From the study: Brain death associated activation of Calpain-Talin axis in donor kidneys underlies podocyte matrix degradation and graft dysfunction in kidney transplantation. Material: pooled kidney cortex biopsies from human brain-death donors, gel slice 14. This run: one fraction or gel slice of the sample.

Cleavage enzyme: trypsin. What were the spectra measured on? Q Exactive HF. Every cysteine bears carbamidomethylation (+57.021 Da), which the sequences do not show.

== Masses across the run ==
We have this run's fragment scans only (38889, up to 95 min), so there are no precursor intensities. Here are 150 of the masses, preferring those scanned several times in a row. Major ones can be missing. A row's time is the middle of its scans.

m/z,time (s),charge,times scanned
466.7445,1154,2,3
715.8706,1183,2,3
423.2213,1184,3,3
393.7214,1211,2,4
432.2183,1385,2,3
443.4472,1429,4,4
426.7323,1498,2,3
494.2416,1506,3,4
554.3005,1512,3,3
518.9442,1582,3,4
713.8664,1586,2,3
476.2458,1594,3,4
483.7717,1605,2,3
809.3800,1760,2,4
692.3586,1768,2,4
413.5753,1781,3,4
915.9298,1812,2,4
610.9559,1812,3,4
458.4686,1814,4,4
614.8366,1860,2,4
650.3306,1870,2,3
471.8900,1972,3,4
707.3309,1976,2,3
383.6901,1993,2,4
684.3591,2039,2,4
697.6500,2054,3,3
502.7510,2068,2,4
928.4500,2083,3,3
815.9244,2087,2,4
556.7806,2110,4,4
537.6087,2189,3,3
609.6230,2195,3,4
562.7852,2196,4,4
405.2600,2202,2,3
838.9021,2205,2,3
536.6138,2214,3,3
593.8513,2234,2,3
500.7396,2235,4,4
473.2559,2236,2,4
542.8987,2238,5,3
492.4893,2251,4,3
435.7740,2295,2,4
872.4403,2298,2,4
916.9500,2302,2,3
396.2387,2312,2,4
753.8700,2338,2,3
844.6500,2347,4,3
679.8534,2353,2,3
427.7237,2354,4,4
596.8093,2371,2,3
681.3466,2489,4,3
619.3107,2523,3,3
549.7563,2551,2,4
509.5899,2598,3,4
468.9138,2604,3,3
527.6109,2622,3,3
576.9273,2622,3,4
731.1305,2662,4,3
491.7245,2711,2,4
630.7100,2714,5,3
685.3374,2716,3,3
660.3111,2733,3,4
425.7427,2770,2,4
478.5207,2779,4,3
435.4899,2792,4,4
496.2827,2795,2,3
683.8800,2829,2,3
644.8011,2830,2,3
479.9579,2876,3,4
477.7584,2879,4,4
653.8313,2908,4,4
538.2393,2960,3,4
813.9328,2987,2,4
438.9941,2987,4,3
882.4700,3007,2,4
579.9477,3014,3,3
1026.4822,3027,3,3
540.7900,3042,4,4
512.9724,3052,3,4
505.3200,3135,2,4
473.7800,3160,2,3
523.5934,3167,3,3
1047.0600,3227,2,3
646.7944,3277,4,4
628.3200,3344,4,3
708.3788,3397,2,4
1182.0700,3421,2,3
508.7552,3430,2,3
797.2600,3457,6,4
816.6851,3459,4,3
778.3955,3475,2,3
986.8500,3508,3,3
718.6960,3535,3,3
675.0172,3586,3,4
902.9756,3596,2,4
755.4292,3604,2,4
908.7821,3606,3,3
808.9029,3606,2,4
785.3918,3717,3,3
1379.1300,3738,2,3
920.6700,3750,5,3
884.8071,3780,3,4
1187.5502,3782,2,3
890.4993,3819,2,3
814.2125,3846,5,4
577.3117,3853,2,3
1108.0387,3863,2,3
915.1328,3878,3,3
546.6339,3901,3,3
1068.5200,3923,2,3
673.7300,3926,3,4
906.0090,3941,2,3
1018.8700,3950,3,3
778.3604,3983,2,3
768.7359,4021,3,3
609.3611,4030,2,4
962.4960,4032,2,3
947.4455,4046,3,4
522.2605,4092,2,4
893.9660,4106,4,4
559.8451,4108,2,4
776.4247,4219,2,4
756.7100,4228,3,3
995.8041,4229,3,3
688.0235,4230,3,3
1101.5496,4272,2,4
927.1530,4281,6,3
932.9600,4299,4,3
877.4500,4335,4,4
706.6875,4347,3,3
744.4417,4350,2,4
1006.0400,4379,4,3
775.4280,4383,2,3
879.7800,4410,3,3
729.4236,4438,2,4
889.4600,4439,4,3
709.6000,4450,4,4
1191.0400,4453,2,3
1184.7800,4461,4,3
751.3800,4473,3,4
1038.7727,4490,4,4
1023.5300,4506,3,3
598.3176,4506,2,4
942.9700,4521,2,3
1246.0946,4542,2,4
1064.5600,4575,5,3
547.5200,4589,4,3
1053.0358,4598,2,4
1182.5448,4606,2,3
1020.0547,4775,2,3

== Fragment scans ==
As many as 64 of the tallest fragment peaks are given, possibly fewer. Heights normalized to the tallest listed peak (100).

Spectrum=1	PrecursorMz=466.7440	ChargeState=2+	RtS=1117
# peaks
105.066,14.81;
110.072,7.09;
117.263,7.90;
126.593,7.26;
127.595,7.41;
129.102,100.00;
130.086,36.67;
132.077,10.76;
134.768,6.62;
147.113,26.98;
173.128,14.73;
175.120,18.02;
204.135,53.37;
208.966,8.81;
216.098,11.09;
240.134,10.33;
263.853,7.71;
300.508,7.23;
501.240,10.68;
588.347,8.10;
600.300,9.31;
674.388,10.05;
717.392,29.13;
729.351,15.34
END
Peptide: SQERVEGK [firm, 99%]
Source protein: Argininosuccinate synthase (ASS1, P00966)
Labelled peaks:
mz,ion
129.102,y1-H2O
130.086,y1-NH3
147.113,y1
204.135,y2
216.098,b2
501.240,b4
588.347,y5
717.392,y6
729.351,b6

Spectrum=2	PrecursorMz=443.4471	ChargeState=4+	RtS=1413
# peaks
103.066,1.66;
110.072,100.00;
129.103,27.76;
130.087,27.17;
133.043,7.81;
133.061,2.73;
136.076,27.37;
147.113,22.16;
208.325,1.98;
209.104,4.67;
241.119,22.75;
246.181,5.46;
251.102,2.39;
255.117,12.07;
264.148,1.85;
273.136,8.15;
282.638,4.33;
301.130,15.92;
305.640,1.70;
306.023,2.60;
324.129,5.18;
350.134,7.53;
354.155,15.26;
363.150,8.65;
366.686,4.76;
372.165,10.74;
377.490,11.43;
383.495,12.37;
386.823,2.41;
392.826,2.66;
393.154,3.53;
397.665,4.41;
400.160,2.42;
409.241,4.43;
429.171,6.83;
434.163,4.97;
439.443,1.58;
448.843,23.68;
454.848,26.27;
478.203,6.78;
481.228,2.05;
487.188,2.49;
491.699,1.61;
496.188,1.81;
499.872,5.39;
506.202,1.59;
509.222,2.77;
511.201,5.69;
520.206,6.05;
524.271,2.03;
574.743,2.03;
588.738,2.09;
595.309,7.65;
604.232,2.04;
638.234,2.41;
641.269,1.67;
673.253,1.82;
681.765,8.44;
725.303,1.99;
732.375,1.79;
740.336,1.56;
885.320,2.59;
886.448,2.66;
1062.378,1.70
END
Peptide: HYAHTDCPGHADYVK [firm, 99%]
Source protein: Elongation factor Tu, mitochondrial (TUFM, P49411)
Labelled peaks:
mz,ion
110.072,imm H
129.103,y1-H2O
130.087,y1-NH3
133.043,imm C(cam)
136.076,imm Y
147.113,y1
209.104,int AH
246.181,y2
255.117,b4(2+)
273.136,a2
301.130,b2
305.640,b5(2+)
324.129,int HAD
350.134,int ADY
354.155,b3-H2O
363.150,b6(2+)
366.686,y6(2+)
372.165,b3
392.826,b10(3+)
409.241,y3
434.163,b7-H2O(2+)
454.848,b12(3+)
478.203,int PGHAD
481.228,a4
491.699,b8(2+)
509.222,b4
511.201,b9-H2O(2+)
520.206,b9(2+)
524.271,y4
588.738,b10(2+)
595.309,y5
641.269,int PGHADY
681.765,b12(2+)
725.303,b6
732.375,y6
885.320,b7
886.448,y8

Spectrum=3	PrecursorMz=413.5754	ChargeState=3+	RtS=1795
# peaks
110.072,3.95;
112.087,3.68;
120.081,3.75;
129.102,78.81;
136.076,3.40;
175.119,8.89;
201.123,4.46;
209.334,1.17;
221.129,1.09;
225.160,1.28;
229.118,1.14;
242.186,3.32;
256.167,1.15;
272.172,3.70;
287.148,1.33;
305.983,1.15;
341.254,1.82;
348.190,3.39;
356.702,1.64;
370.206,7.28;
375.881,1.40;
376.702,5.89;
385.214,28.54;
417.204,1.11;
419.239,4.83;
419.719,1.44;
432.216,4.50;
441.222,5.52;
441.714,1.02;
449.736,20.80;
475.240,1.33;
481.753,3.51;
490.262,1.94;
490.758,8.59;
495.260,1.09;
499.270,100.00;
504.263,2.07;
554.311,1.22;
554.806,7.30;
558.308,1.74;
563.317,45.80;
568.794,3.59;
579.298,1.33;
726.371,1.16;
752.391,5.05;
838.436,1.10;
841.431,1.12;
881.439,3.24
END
Peptide: LKVEGHRFPR [firm, 99%]
Source protein: Aminoacylase-1 (ACY1, Q03154)
Labelled peaks:
mz,ion
110.072,imm H
112.087,imm R-NH3
120.081,imm F
175.119,y1
201.123,int VE-CO
225.160,b2-NH3
229.118,int VE
242.186,b2
272.172,y2
341.254,b3
348.190,y5-NH3(2+)
356.702,y5(2+)
375.881,y9(3+)
376.702,y6-NH3(2+)
385.214,y6(2+)
419.239,y3
441.222,y7-NH3(2+)
449.736,y7(2+)
490.262,y8-H2O(2+)
490.758,y8-NH3(2+)
499.270,y8(2+)
554.311,y9-H2O(2+)
554.806,y9-NH3(2+)
563.317,y9(2+)
752.391,y6-NH3
881.439,y7-NH3

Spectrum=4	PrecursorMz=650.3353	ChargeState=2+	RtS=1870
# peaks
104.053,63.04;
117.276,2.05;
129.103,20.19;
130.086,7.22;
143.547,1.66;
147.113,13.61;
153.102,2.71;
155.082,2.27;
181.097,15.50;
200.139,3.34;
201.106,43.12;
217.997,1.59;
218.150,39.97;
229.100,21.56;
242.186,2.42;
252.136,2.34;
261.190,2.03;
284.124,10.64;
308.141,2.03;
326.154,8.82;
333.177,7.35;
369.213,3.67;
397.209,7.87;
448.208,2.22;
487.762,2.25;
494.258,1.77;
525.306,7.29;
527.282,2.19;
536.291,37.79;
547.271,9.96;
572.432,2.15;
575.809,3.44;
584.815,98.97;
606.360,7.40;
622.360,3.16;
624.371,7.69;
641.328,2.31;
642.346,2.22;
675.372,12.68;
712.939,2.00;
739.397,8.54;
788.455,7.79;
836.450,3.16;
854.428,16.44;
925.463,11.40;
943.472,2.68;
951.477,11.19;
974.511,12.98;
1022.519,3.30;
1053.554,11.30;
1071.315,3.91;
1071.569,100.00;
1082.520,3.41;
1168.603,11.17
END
Peptide: MPPGEIKVDDAK [firm, 99%]
Source protein: NADH dehydrogenase [ubiquinone] iron-sulfur protein 2, mitochondrial (NDUFS2, O75306)
Labelled peaks:
mz,ion
104.053,imm M
129.103,y1-H2O
130.086,y1-NH3
147.113,y1
155.082,int PG
200.139,y2-H2O
201.106,a2
218.150,y2
229.100,b2
242.186,int IK
252.136,int PPG
284.124,int PGE
308.141,b3-H2O
326.154,b3
333.177,y3
397.209,int PGEI
448.208,y4
487.762,y9(2+)
525.306,int PGEIK
527.282,y10-H2O(2+)
536.291,y10(2+)
547.271,y5
575.809,y11-H2O(2+)
584.815,y11(2+)
622.360,int PPGEIK
624.371,int PGEIKV
641.328,p-H2O(2+)
675.372,y6
788.455,y7
974.511,y9
1053.554,y10-H2O
1071.569,y10
1082.520,b10

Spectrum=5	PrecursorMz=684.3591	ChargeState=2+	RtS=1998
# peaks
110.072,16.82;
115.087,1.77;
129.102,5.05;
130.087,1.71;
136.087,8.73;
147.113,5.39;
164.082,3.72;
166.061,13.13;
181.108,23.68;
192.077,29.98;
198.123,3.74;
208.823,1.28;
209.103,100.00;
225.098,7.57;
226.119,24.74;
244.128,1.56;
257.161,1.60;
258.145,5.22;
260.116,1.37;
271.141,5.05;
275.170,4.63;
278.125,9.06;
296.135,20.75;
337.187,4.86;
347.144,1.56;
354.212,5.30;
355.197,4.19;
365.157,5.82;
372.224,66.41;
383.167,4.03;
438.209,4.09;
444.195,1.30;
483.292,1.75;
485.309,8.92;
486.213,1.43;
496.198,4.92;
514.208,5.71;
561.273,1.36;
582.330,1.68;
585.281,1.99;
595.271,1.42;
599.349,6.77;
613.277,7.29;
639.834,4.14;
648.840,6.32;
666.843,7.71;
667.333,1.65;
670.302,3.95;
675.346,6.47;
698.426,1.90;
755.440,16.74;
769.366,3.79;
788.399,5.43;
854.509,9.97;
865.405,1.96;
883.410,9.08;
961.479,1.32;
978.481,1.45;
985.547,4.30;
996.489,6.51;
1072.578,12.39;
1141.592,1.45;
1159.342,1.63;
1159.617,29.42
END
Peptide: AHSSMVGVNLPQK [firm, 99%]
Source protein: Phosphoglycerate kinase 1 (PGK1, P00558)
Labelled peaks:
mz,ion
110.072,imm H
129.102,y1-H2O
130.087,y1-NH3
147.113,y1
181.108,a2
198.123,int PQ-CO
209.103,b2
225.098,int HS
226.119,int PQ
257.161,y2-H2O
258.145,y2-NH3
271.141,int GVN
275.170,y2
278.125,b3-H2O
296.135,b3
354.212,y3-H2O
355.197,y3-NH3
365.157,b4-H2O
372.224,y3
383.167,b4
485.309,y4
486.213,a5
496.198,b5-H2O
514.208,b5
582.330,y5-NH3
585.281,a6
595.271,b6-H2O
599.349,y5
613.277,b6
639.834,y12-H2O(2+)
648.840,y12(2+)
670.302,b7
675.346,p-H2O(2+)
698.426,y6
755.440,y7
769.366,b8
854.509,y8
865.405,b9-H2O
883.410,b9
978.481,b10-H2O
985.547,y9
996.489,b10
1072.578,y10
1141.592,y11-H2O
1159.617,y11

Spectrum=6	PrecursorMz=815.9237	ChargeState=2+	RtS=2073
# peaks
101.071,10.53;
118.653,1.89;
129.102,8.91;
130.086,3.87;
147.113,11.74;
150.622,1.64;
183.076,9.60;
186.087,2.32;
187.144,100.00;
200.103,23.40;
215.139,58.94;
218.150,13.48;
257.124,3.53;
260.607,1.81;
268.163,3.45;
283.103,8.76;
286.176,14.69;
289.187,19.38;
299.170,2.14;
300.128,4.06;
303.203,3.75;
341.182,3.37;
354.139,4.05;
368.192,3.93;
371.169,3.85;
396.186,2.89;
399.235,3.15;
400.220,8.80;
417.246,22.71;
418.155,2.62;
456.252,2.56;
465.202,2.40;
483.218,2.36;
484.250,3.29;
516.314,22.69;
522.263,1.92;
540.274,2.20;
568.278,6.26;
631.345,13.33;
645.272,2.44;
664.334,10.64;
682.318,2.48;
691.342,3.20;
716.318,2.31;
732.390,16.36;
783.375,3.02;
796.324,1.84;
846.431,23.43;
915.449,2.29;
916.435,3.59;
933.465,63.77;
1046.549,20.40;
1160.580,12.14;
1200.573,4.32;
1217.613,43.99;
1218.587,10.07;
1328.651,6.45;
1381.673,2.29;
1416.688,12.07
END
Peptide: TIAQGNLSNTDVQAAK [firm, 99%]
Source protein: Cytochrome b-c1 complex subunit 2, mitochondrial (UQCRC2, P22695)
Labelled peaks:
mz,ion
101.071,imm Q
129.102,y1-H2O
130.086,y1-NH3
147.113,y1
186.087,int QG
187.144,a2
200.103,int AQ
215.139,b2
218.150,y2
257.124,int AQG
268.163,b3-H2O
286.176,b3
289.187,y3
299.170,int VQA
300.128,int QGN
371.169,int AQGN
399.235,y4-H2O
400.220,y4-NH3
417.246,y4
418.155,int SNTD
516.314,y5
568.278,b6-NH3
631.345,y6
664.334,y13-H2O(2+)
732.390,y7
846.431,y8
915.449,y9-H2O
916.435,y9-NH3
933.465,y9
1046.549,y10
1217.613,y12
1328.651,y13-NH3

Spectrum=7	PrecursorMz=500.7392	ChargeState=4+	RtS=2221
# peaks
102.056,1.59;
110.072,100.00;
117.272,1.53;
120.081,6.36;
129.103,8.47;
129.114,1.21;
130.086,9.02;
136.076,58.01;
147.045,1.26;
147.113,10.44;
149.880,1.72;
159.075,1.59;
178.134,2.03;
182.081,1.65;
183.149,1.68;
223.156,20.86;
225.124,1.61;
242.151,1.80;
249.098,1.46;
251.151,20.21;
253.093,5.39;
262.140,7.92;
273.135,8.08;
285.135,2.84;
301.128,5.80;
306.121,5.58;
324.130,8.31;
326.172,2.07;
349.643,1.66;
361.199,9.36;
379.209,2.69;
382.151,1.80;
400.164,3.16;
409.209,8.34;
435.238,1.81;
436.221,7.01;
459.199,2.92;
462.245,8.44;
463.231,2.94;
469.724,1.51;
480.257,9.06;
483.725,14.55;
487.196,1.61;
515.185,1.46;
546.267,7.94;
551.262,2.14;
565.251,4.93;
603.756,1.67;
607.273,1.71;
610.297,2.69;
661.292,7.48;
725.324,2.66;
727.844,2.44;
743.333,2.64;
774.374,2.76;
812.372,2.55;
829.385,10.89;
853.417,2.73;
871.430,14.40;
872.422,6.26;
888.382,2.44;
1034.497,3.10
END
Peptide: HLQTYGEHYPLDHFDK [firm, 99%]
Source protein: 2-oxoisovalerate dehydrogenase subunit alpha, mitochondrial (BCKDHA, P12694)
Labelled peaks:
mz,ion
102.056,imm E
110.072,imm H
120.081,imm F
129.103,y1-H2O
130.086,y1-NH3
136.076,imm Y
147.113,y1
223.156,a2
242.151,int LQ
251.151,b2
253.093,int DH
262.140,y2
273.135,int HY-CO
285.135,int HF
301.128,int HY
306.121,int GEH-H2O
324.130,int GEH
326.172,int PLD
361.199,b3-H2O
379.209,b3
400.164,int DHF
409.209,y3
436.221,y7(2+)
462.245,b4-H2O
463.231,b4-NH3
480.257,b4
483.725,b8(2+)
487.196,int YGEH
515.185,int DHFD
546.267,y4
565.251,b9(2+)
610.297,int PLDHF
661.292,y5
725.324,int PLDHFD
727.844,b12(2+)
774.374,y6
829.385,b7
853.417,y7-H2O
871.430,y7
1034.497,y8

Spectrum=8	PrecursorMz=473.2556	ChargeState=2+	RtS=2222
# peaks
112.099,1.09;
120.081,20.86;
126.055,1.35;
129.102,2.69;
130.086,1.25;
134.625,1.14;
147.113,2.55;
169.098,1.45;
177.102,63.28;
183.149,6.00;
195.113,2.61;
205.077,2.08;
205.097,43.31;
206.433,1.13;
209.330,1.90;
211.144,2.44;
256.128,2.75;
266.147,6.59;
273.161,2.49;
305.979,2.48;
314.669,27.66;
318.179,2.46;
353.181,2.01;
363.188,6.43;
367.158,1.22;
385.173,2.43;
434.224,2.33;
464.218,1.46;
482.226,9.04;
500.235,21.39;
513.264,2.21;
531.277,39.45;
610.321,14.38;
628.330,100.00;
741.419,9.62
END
Peptide: GFLPPASEK [firm, 99%]
Source protein: Betaine--homocysteine S-methyltransferase 1 (BHMT, Q93088) (or a close relative)
Labelled peaks:
mz,ion
120.081,imm F
129.102,y1-H2O
130.086,y1-NH3
147.113,y1
169.098,int PA
177.102,a2
183.149,int LP-CO
195.113,int PP
205.097,b2
211.144,int LP
256.128,int PAS
314.669,y6(2+)
318.179,b3
353.181,int PPAS
363.188,y3
385.173,int PASE
434.224,y4
482.226,int PPASE
513.264,y5-H2O
531.277,y5
610.321,y6-H2O
628.330,y6
741.419,y7

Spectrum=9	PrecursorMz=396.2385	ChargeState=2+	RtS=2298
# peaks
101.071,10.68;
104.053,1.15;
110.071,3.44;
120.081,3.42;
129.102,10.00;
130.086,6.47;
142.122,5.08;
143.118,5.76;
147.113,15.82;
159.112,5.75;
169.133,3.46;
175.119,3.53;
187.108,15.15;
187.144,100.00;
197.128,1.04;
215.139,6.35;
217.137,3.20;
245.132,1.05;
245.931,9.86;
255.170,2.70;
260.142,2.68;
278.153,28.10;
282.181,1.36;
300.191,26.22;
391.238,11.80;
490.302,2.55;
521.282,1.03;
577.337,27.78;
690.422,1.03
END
Peptide: TISVIMK [firm, 99%]
Source protein: Sulfide:quinone oxidoreductase, mitochondrial (SQOR, Q9Y6N5)
Labelled peaks:
mz,ion
104.053,imm M
129.102,y1-H2O
130.086,y1-NH3
147.113,y1
159.112,int SV-CO
187.108,int SV
187.144,a2
197.128,b2-H2O
215.139,b2
217.137,int IM-CO
245.132,int IM
260.142,y2-H2O
278.153,y2
282.181,int ISV-H2O
300.191,int ISV
391.238,y3
490.302,y4
577.337,y5
690.422,y6

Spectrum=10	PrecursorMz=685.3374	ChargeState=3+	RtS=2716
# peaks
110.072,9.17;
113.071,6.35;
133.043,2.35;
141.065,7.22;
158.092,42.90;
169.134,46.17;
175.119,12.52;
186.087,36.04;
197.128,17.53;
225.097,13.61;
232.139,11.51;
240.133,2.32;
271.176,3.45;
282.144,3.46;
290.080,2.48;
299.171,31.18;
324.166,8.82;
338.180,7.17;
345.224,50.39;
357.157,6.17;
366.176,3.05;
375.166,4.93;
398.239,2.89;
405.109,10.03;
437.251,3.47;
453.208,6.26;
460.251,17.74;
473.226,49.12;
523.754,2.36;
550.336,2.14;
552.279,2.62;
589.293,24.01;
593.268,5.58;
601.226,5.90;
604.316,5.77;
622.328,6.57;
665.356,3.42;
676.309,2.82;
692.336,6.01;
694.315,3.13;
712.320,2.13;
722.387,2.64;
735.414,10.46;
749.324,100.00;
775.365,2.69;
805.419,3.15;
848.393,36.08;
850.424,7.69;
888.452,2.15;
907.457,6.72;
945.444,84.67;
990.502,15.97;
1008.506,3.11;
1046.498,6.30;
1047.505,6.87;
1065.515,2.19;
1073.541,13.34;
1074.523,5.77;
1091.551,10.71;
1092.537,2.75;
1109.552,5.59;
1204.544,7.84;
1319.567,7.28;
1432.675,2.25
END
Peptide: NALVSHLDGTTPVCEDIGR [firm, 99%]
Source protein: Cytochrome b-c1 complex subunit 1, mitochondrial (UQCRC1, P31930)
Labelled peaks:
mz,ion
110.072,imm H
133.043,imm C(cam)
158.092,a2
169.134,int PV-CO
175.119,y1
186.087,b2
197.128,int PV
225.097,int SH
232.139,y2
271.176,a3
282.144,b3-NH3
290.080,int CE
299.171,b3
324.166,int VSH
338.180,int SHL
345.224,y3
357.157,int PVC
366.176,int HLD
375.166,y6(2+)
398.239,b4
405.109,int CED
437.251,int LVSH
453.208,int SHLD
460.251,y4
473.226,y8(2+)
523.754,y9(2+)
589.293,y5
601.226,int PVCED
604.316,b6-H2O
622.328,b6
735.414,b7
749.324,y6
848.393,y7
907.457,b9
945.444,y8
990.502,b10-H2O
1008.506,b10
1046.498,y9
1047.505,y9 isotope
1091.551,b11-H2O
1092.537,b11-NH3
1109.552,b11
1432.675,y13

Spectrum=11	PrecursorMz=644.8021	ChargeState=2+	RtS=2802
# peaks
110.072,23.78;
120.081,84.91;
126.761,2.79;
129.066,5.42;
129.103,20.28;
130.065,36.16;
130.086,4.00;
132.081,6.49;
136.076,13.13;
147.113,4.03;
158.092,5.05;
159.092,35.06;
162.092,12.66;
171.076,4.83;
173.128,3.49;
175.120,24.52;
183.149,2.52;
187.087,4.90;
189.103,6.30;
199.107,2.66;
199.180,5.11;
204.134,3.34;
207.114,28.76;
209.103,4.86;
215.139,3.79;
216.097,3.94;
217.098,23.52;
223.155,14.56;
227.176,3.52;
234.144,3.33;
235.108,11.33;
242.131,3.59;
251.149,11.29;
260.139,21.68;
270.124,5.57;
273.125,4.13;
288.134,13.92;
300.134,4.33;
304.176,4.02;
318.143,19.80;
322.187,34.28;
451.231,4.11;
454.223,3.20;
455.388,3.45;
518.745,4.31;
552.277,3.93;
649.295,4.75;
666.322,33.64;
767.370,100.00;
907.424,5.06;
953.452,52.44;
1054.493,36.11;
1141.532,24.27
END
Peptide: FSTWTNTEFR [firm, 99%]
Source protein: Epoxide hydrolase 1 (EPHX1, P07099)
Labelled peaks:
mz,ion
120.081,imm F
158.092,y1-NH3
159.092,imm W
175.120,y1
207.114,a2
216.097,int TN
217.098,b2-H2O
235.108,b2
260.139,int TW-CO
270.124,int TW-H2O
288.134,int TW
304.176,y2-H2O
318.143,b3-H2O
322.187,y2
451.231,y3
518.745,y8-H2O(2+)
552.277,y4
649.295,y5-NH3
666.322,y5
767.370,y6
953.452,y7
1054.493,y8
1141.532,y9

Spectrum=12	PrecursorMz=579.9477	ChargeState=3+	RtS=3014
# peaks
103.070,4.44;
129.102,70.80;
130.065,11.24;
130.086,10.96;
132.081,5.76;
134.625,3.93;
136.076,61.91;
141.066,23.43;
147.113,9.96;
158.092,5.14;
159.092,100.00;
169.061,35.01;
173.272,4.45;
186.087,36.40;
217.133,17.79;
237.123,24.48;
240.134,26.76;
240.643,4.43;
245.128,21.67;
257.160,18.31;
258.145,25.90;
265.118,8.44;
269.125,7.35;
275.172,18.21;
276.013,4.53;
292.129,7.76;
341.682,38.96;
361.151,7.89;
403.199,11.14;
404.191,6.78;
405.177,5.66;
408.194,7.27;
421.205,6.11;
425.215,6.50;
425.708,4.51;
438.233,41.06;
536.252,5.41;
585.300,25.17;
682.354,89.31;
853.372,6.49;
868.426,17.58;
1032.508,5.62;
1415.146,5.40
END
Peptide: ANTYEKYWPFYQK [firm, 99%]
Source protein: Glycine amidinotransferase, mitochondrial (GATM, P50440)
Labelled peaks:
mz,ion
129.102,y1-H2O
130.086,y1-NH3
136.076,imm Y
147.113,y1
158.092,a2
159.092,imm W
169.061,b2-NH3
186.087,b2
217.133,int PF-CO
237.123,int TY-CO
245.128,int PF
257.160,y2-H2O
258.145,y2-NH3
265.118,int TY
269.125,b3-H2O
275.172,y2
292.129,int YQ
341.682,y5(2+)
408.194,int PFY
421.205,y3-NH3
438.233,y3
536.252,int PFYQ
585.300,y4
682.354,y5
853.372,b7-NH3
868.426,y6

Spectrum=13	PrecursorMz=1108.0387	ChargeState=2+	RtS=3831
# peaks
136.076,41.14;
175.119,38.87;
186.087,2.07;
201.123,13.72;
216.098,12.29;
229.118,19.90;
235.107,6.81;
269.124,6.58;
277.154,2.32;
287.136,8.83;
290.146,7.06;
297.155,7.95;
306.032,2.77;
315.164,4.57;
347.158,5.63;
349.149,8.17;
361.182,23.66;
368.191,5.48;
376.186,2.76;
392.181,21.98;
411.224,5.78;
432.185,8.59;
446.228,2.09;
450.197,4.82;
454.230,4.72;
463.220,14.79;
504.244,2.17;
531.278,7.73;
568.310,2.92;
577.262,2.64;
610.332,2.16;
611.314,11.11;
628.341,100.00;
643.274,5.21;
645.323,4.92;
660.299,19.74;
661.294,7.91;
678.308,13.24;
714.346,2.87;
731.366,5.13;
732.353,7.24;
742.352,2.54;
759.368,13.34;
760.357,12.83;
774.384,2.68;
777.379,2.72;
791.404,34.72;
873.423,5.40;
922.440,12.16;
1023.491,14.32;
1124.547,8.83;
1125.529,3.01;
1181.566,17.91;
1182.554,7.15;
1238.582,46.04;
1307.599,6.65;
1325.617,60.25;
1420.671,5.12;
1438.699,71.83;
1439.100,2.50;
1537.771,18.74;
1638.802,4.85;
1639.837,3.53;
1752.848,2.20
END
Peptide: DLYANTVLSGGTTMYPGIADR [firm, 99%]
Source protein: Actin, cytoplasmic 1 (ACTB, P60709) (or a close relative)
Labelled peaks:
mz,ion
136.076,imm Y
175.119,y1
186.087,int AN
201.123,a2
216.098,int NT
229.118,b2
235.107,int YA
269.124,int ANT-H2O
277.154,int LY
287.136,int ANT
290.146,y2
297.155,int NTV-H2O
315.164,int NTV
349.149,int YAN
361.182,y3
392.181,b3
450.197,int YANT
454.230,int PGIAD
463.220,b4
577.262,b5
610.332,y6-H2O
611.314,y6-NH3
628.341,y6
660.299,b6-H2O
678.308,b6
759.368,b7-H2O
760.357,b7-NH3
774.384,y7-NH3
777.379,b7
791.404,y7
922.440,y8
1023.491,y9
1124.547,y10
1181.566,y11
1238.582,y12
1307.599,y13-H2O
1325.617,y13
1438.699,y14
1537.771,y15
1638.802,y16
1752.848,y17

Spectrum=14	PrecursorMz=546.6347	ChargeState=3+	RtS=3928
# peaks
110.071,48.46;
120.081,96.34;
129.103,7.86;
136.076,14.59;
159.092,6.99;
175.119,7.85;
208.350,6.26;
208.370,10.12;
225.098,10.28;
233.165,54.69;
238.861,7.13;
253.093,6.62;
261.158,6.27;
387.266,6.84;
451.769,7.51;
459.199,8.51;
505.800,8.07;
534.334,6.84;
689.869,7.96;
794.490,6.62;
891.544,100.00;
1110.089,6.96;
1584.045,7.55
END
Peptide: LFYADHPFIFLVR [firm, 99%]
Source protein: Serpin H1 (SERPINH1, P50454)
Labelled peaks:
mz,ion
110.071,imm H
120.081,imm F
136.076,imm Y
175.119,y1
225.098,int DH-CO
233.165,a2
253.093,int DH
261.158,b2
387.266,y3
534.334,y4
794.490,y6
891.544,y7

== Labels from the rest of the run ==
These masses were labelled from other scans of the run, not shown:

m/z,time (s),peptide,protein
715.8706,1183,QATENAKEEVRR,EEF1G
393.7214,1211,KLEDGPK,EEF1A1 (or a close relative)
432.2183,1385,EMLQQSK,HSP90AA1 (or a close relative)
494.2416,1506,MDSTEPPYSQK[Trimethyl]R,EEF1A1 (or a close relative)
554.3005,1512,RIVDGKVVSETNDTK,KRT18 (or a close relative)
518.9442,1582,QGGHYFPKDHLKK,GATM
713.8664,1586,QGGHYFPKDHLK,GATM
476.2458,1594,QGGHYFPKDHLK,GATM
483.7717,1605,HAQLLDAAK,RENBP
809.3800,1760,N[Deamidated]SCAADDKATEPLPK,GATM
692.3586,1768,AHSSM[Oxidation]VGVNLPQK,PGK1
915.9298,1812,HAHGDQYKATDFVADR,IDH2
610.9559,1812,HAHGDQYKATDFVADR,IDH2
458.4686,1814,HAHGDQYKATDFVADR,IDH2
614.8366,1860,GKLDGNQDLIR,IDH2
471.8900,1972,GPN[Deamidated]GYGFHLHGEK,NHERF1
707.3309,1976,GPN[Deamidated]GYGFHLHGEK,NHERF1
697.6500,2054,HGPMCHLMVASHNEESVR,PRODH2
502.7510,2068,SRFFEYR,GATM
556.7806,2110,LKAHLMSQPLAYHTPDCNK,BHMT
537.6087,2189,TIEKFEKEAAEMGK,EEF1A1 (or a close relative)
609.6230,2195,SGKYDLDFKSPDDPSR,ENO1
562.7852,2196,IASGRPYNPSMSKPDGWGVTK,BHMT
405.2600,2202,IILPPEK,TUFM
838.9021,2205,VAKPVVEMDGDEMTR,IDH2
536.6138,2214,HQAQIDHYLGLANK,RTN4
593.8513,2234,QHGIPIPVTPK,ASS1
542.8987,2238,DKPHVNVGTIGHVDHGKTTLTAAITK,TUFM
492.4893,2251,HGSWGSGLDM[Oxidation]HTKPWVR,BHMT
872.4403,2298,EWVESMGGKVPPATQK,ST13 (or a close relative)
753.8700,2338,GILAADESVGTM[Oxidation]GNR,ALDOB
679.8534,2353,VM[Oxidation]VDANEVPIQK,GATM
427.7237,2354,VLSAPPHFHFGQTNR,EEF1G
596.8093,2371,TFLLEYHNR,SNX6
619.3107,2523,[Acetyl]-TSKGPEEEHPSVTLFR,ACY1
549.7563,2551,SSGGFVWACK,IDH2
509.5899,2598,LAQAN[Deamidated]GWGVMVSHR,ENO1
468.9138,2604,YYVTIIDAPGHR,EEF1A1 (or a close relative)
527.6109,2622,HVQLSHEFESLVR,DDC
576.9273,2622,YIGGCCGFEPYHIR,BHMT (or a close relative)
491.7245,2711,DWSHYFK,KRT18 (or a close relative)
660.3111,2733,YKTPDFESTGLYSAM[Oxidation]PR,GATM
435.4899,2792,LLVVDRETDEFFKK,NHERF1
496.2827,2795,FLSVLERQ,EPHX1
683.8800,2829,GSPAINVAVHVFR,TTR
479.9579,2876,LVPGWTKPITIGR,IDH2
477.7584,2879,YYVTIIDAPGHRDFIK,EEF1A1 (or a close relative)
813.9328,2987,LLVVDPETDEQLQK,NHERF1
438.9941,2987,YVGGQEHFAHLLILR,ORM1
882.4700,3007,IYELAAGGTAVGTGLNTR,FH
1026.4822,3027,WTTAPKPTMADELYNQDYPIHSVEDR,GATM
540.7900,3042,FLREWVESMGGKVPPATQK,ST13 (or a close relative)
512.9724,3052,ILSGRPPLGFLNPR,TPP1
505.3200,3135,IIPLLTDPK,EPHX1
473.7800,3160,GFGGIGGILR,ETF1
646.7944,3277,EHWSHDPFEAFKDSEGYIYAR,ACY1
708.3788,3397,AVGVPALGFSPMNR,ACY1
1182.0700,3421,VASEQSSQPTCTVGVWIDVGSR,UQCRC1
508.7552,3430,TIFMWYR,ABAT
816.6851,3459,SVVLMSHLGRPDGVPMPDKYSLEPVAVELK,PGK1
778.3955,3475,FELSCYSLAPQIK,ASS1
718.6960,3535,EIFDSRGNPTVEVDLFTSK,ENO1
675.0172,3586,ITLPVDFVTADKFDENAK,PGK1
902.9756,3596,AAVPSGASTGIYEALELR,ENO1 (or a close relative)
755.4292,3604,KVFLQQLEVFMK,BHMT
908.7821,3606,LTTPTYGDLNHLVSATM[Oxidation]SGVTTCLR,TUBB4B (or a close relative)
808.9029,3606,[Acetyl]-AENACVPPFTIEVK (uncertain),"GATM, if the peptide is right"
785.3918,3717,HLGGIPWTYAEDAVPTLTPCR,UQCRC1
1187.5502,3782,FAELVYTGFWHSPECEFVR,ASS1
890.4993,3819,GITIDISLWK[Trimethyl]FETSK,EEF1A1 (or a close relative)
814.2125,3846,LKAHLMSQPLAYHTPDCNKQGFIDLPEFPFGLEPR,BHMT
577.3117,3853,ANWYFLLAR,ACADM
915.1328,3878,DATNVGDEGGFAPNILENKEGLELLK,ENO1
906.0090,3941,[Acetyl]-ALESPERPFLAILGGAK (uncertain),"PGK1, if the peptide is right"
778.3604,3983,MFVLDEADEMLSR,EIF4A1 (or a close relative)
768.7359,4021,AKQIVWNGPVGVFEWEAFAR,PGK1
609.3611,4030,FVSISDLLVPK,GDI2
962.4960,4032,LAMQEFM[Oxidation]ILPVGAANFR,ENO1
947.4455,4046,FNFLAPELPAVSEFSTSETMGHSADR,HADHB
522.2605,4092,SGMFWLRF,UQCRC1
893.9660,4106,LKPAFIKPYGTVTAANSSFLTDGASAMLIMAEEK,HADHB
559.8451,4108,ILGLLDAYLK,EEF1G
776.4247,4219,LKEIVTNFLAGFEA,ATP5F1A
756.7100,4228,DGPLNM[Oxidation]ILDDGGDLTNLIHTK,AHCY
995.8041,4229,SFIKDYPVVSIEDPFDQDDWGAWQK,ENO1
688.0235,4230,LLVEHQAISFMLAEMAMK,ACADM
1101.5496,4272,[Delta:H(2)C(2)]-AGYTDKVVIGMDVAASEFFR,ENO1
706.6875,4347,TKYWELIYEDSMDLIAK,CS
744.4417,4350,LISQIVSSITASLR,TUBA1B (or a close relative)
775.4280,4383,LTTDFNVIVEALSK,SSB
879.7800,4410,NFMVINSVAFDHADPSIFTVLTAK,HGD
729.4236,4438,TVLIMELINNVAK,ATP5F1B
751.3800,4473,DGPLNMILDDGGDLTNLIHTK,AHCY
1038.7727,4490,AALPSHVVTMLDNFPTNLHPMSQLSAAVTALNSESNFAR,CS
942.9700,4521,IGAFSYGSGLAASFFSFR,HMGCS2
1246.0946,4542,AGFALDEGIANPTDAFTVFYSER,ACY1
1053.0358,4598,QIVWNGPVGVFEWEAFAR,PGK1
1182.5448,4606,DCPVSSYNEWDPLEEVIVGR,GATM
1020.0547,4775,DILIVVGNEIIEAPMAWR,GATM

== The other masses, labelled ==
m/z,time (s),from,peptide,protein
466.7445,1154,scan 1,SQERVEGK,ASS1
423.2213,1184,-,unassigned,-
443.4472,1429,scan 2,HYAHTDCPGHADYVK,TUFM
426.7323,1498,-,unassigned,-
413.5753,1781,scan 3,LKVEGHRFPR,ACY1
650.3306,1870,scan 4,MPPGEIKVDDAK,NDUFS2
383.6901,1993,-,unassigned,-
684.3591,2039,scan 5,AHSSMVGVNLPQK,PGK1
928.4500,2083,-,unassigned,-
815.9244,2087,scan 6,TIAQGNLSNTDVQAAK,UQCRC2
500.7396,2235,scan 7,HLQTYGEHYPLDHFDK,BCKDHA
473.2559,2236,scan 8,GFLPPASEK,BHMT (or a close relative)
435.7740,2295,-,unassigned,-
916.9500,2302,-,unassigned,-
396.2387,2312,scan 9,TISVIMK,SQOR
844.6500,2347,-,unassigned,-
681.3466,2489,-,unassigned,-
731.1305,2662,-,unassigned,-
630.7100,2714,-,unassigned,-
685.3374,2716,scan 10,NALVSHLDGTTPVCEDIGR,UQCRC1
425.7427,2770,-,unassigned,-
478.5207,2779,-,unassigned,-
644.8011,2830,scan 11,FSTWTNTEFR,EPHX1
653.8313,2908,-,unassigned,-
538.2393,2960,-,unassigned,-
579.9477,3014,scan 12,ANTYEKYWPFYQK,GATM
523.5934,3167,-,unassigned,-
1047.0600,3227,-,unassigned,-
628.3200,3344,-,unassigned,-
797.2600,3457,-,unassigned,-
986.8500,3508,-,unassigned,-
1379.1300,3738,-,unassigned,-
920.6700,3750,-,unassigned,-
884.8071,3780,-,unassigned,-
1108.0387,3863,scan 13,DLYANTVLSGGTTMYPGIADR,ACTB (or a close relative)
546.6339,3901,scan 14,LFYADHPFIFLVR,SERPINH1
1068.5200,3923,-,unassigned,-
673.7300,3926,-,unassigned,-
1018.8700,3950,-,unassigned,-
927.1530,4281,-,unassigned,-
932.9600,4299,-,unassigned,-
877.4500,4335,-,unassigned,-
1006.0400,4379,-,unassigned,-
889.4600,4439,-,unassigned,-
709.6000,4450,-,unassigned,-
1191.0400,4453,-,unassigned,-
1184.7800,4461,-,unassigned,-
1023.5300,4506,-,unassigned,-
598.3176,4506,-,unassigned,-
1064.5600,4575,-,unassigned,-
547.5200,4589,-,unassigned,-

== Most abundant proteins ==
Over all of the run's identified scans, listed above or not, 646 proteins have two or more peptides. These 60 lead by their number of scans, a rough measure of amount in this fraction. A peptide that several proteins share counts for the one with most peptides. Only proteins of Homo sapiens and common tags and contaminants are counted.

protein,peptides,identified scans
"Alpha-enolase (ENO1, P06733)",55,424
"Glycine amidinotransferase, mitochondrial (GATM, P50440)",53,318
"Elongation factor 1-alpha 1 (EEF1A1, P68104) (or a close relative)",38,269
"Betaine--homocysteine S-methyltransferase 1 (BHMT, Q93088)",41,220
"Aminoacylase-1 (ACY1, Q03154)",40,203
"Argininosuccinate synthase (ASS1, P00966)",55,200
"Isocitrate dehydrogenase [NADP], mitochondrial (IDH2, P48735)",50,195
"Phosphoglycerate kinase 1 (PGK1, P00558)",51,155
"Keratin, type I cytoskeletal 18 (KRT18, P05783)",52,143
"Elongation factor Tu, mitochondrial (TUFM, P49411)",43,140
"Trifunctional enzyme subunit beta, mitochondrial (HADHB, P55084)",42,133
"Na(+)/H(+) exchange regulatory cofactor NHE-RF1 (NHERF1, O14745)",38,101
"Cytochrome b-c1 complex subunit 1, mitochondrial (UQCRC1, P31930)",32,92
"Citrate synthase, mitochondrial (CS, O75390)",29,82
"Adenosylhomocysteinase (AHCY, P23526)",36,79
"Cytochrome b-c1 complex subunit 2, mitochondrial (UQCRC2, P22695)",29,75
"Tubulin beta-4B chain (TUBB4B, P68371)",31,69
"Elongation factor 1-gamma (EEF1G, P26641)",33,68
"Fumarate hydratase, mitochondrial (FH, P07954)",29,68
"NADH dehydrogenase [ubiquinone] iron-sulfur protein 2, mitochondrial (NDUFS2, O75306)",31,67
"Rab GDP dissociation inhibitor beta (GDI2, P50395)",37,65
"Epoxide hydrolase 1 (EPHX1, P07099)",37,64
"Hydroxysteroid dehydrogenase-like protein 2 (HSDL2, Q6YN16)",35,64
"Alpha-1-antitrypsin (SERPINA1, P01009)",30,60
"ATP synthase F(1) complex subunit alpha, mitochondrial (ATP5F1A, P25705)",37,58
"Medium-chain specific acyl-CoA dehydrogenase, mitochondrial (ACADM, P11310)",30,58
"Eukaryotic initiation factor 4A-I (EIF4A1, P60842)",31,57
"Acyl-coenzyme A thioesterase 2, mitochondrial (ACOT2, P49753)",27,56
"Isocitrate dehydrogenase [NADP] cytoplasmic (IDH1, O75874)",33,55
"Tubulin alpha-1B chain (TUBA1B, P68363) (or a close relative)",28,54
"Actin, cytoplasmic 1 (ACTB, P60709)",32,53
"Keratin, type II cytoskeletal 8 (KRT8, P05787)",35,50
"Vimentin (VIM, P08670)",36,47
"Fibrinogen gamma chain (FGG, P02679)",27,47
"6-phosphogluconate dehydrogenase, decarboxylating (PGD, P52209)",34,45
"Hsc70-interacting protein (ST13, P50502)",27,45
"4-aminobutyrate aminotransferase, mitochondrial (ABAT, P80404)",32,44
"Sulfide:quinone oxidoreductase, mitochondrial (SQOR, Q9Y6N5)",29,42
"Hydroxyproline dehydrogenase (PRODH2, Q9UF12)",27,42
"Actin-related protein 3 (ACTR3, P61158)",24,42
"ATP synthase F(1) complex subunit beta, mitochondrial (ATP5F1B, P06576)",22,42
"2-oxoisovalerate dehydrogenase subunit alpha, mitochondrial (BCKDHA, P12694)",22,40
"Lupus La protein (SSB, P05455)",29,39
"Albumin (ALB, P02768)",29,38
"NADH dehydrogenase [ubiquinone] flavoprotein 1, mitochondrial (NDUFV1, P49821)",27,37
"Septin-7 (SEPTIN7, Q16181)",25,37
"Serine hydroxymethyltransferase, cytosolic (SHMT1, P34896)",24,36
"Ribonuclease inhibitor (RNH1, P13489)",23,36
"Flotillin-1 (FLOT1, O75955)",29,35
"Spliceosome RNA helicase DDX39B (DDX39B, Q13838)",26,35
"Probable D-lactate dehydrogenase, mitochondrial (LDHD, Q86WU2)",26,35
"Bifunctional phosphoribosylaminoimidazole carboxylase/phosphoribosylaminoimidazole succinocarboxamide synthetase (PAICS, P22234)",25,35
"Annexin A7 (ANXA7, P20073)",20,35
"Protein disulfide-isomerase A6 (PDIA6, Q15084)",16,34
"Glutamate dehydrogenase 1, mitochondrial (GLUD1, P00367)",26,33
"Cytosolic non-specific dipeptidase (CNDP2, Q96KP4)",25,32
"Protein NDRG1 (NDRG1, Q92597)",15,32
"Tetratricopeptide repeat protein 38 (TTC38, Q5R3I4)",24,31
"Serpin H1 (SERPINH1, P50454)",20,31
"Phosphoenolpyruvate carboxykinase [GTP], mitochondrial (PCK2, Q16822)",26,30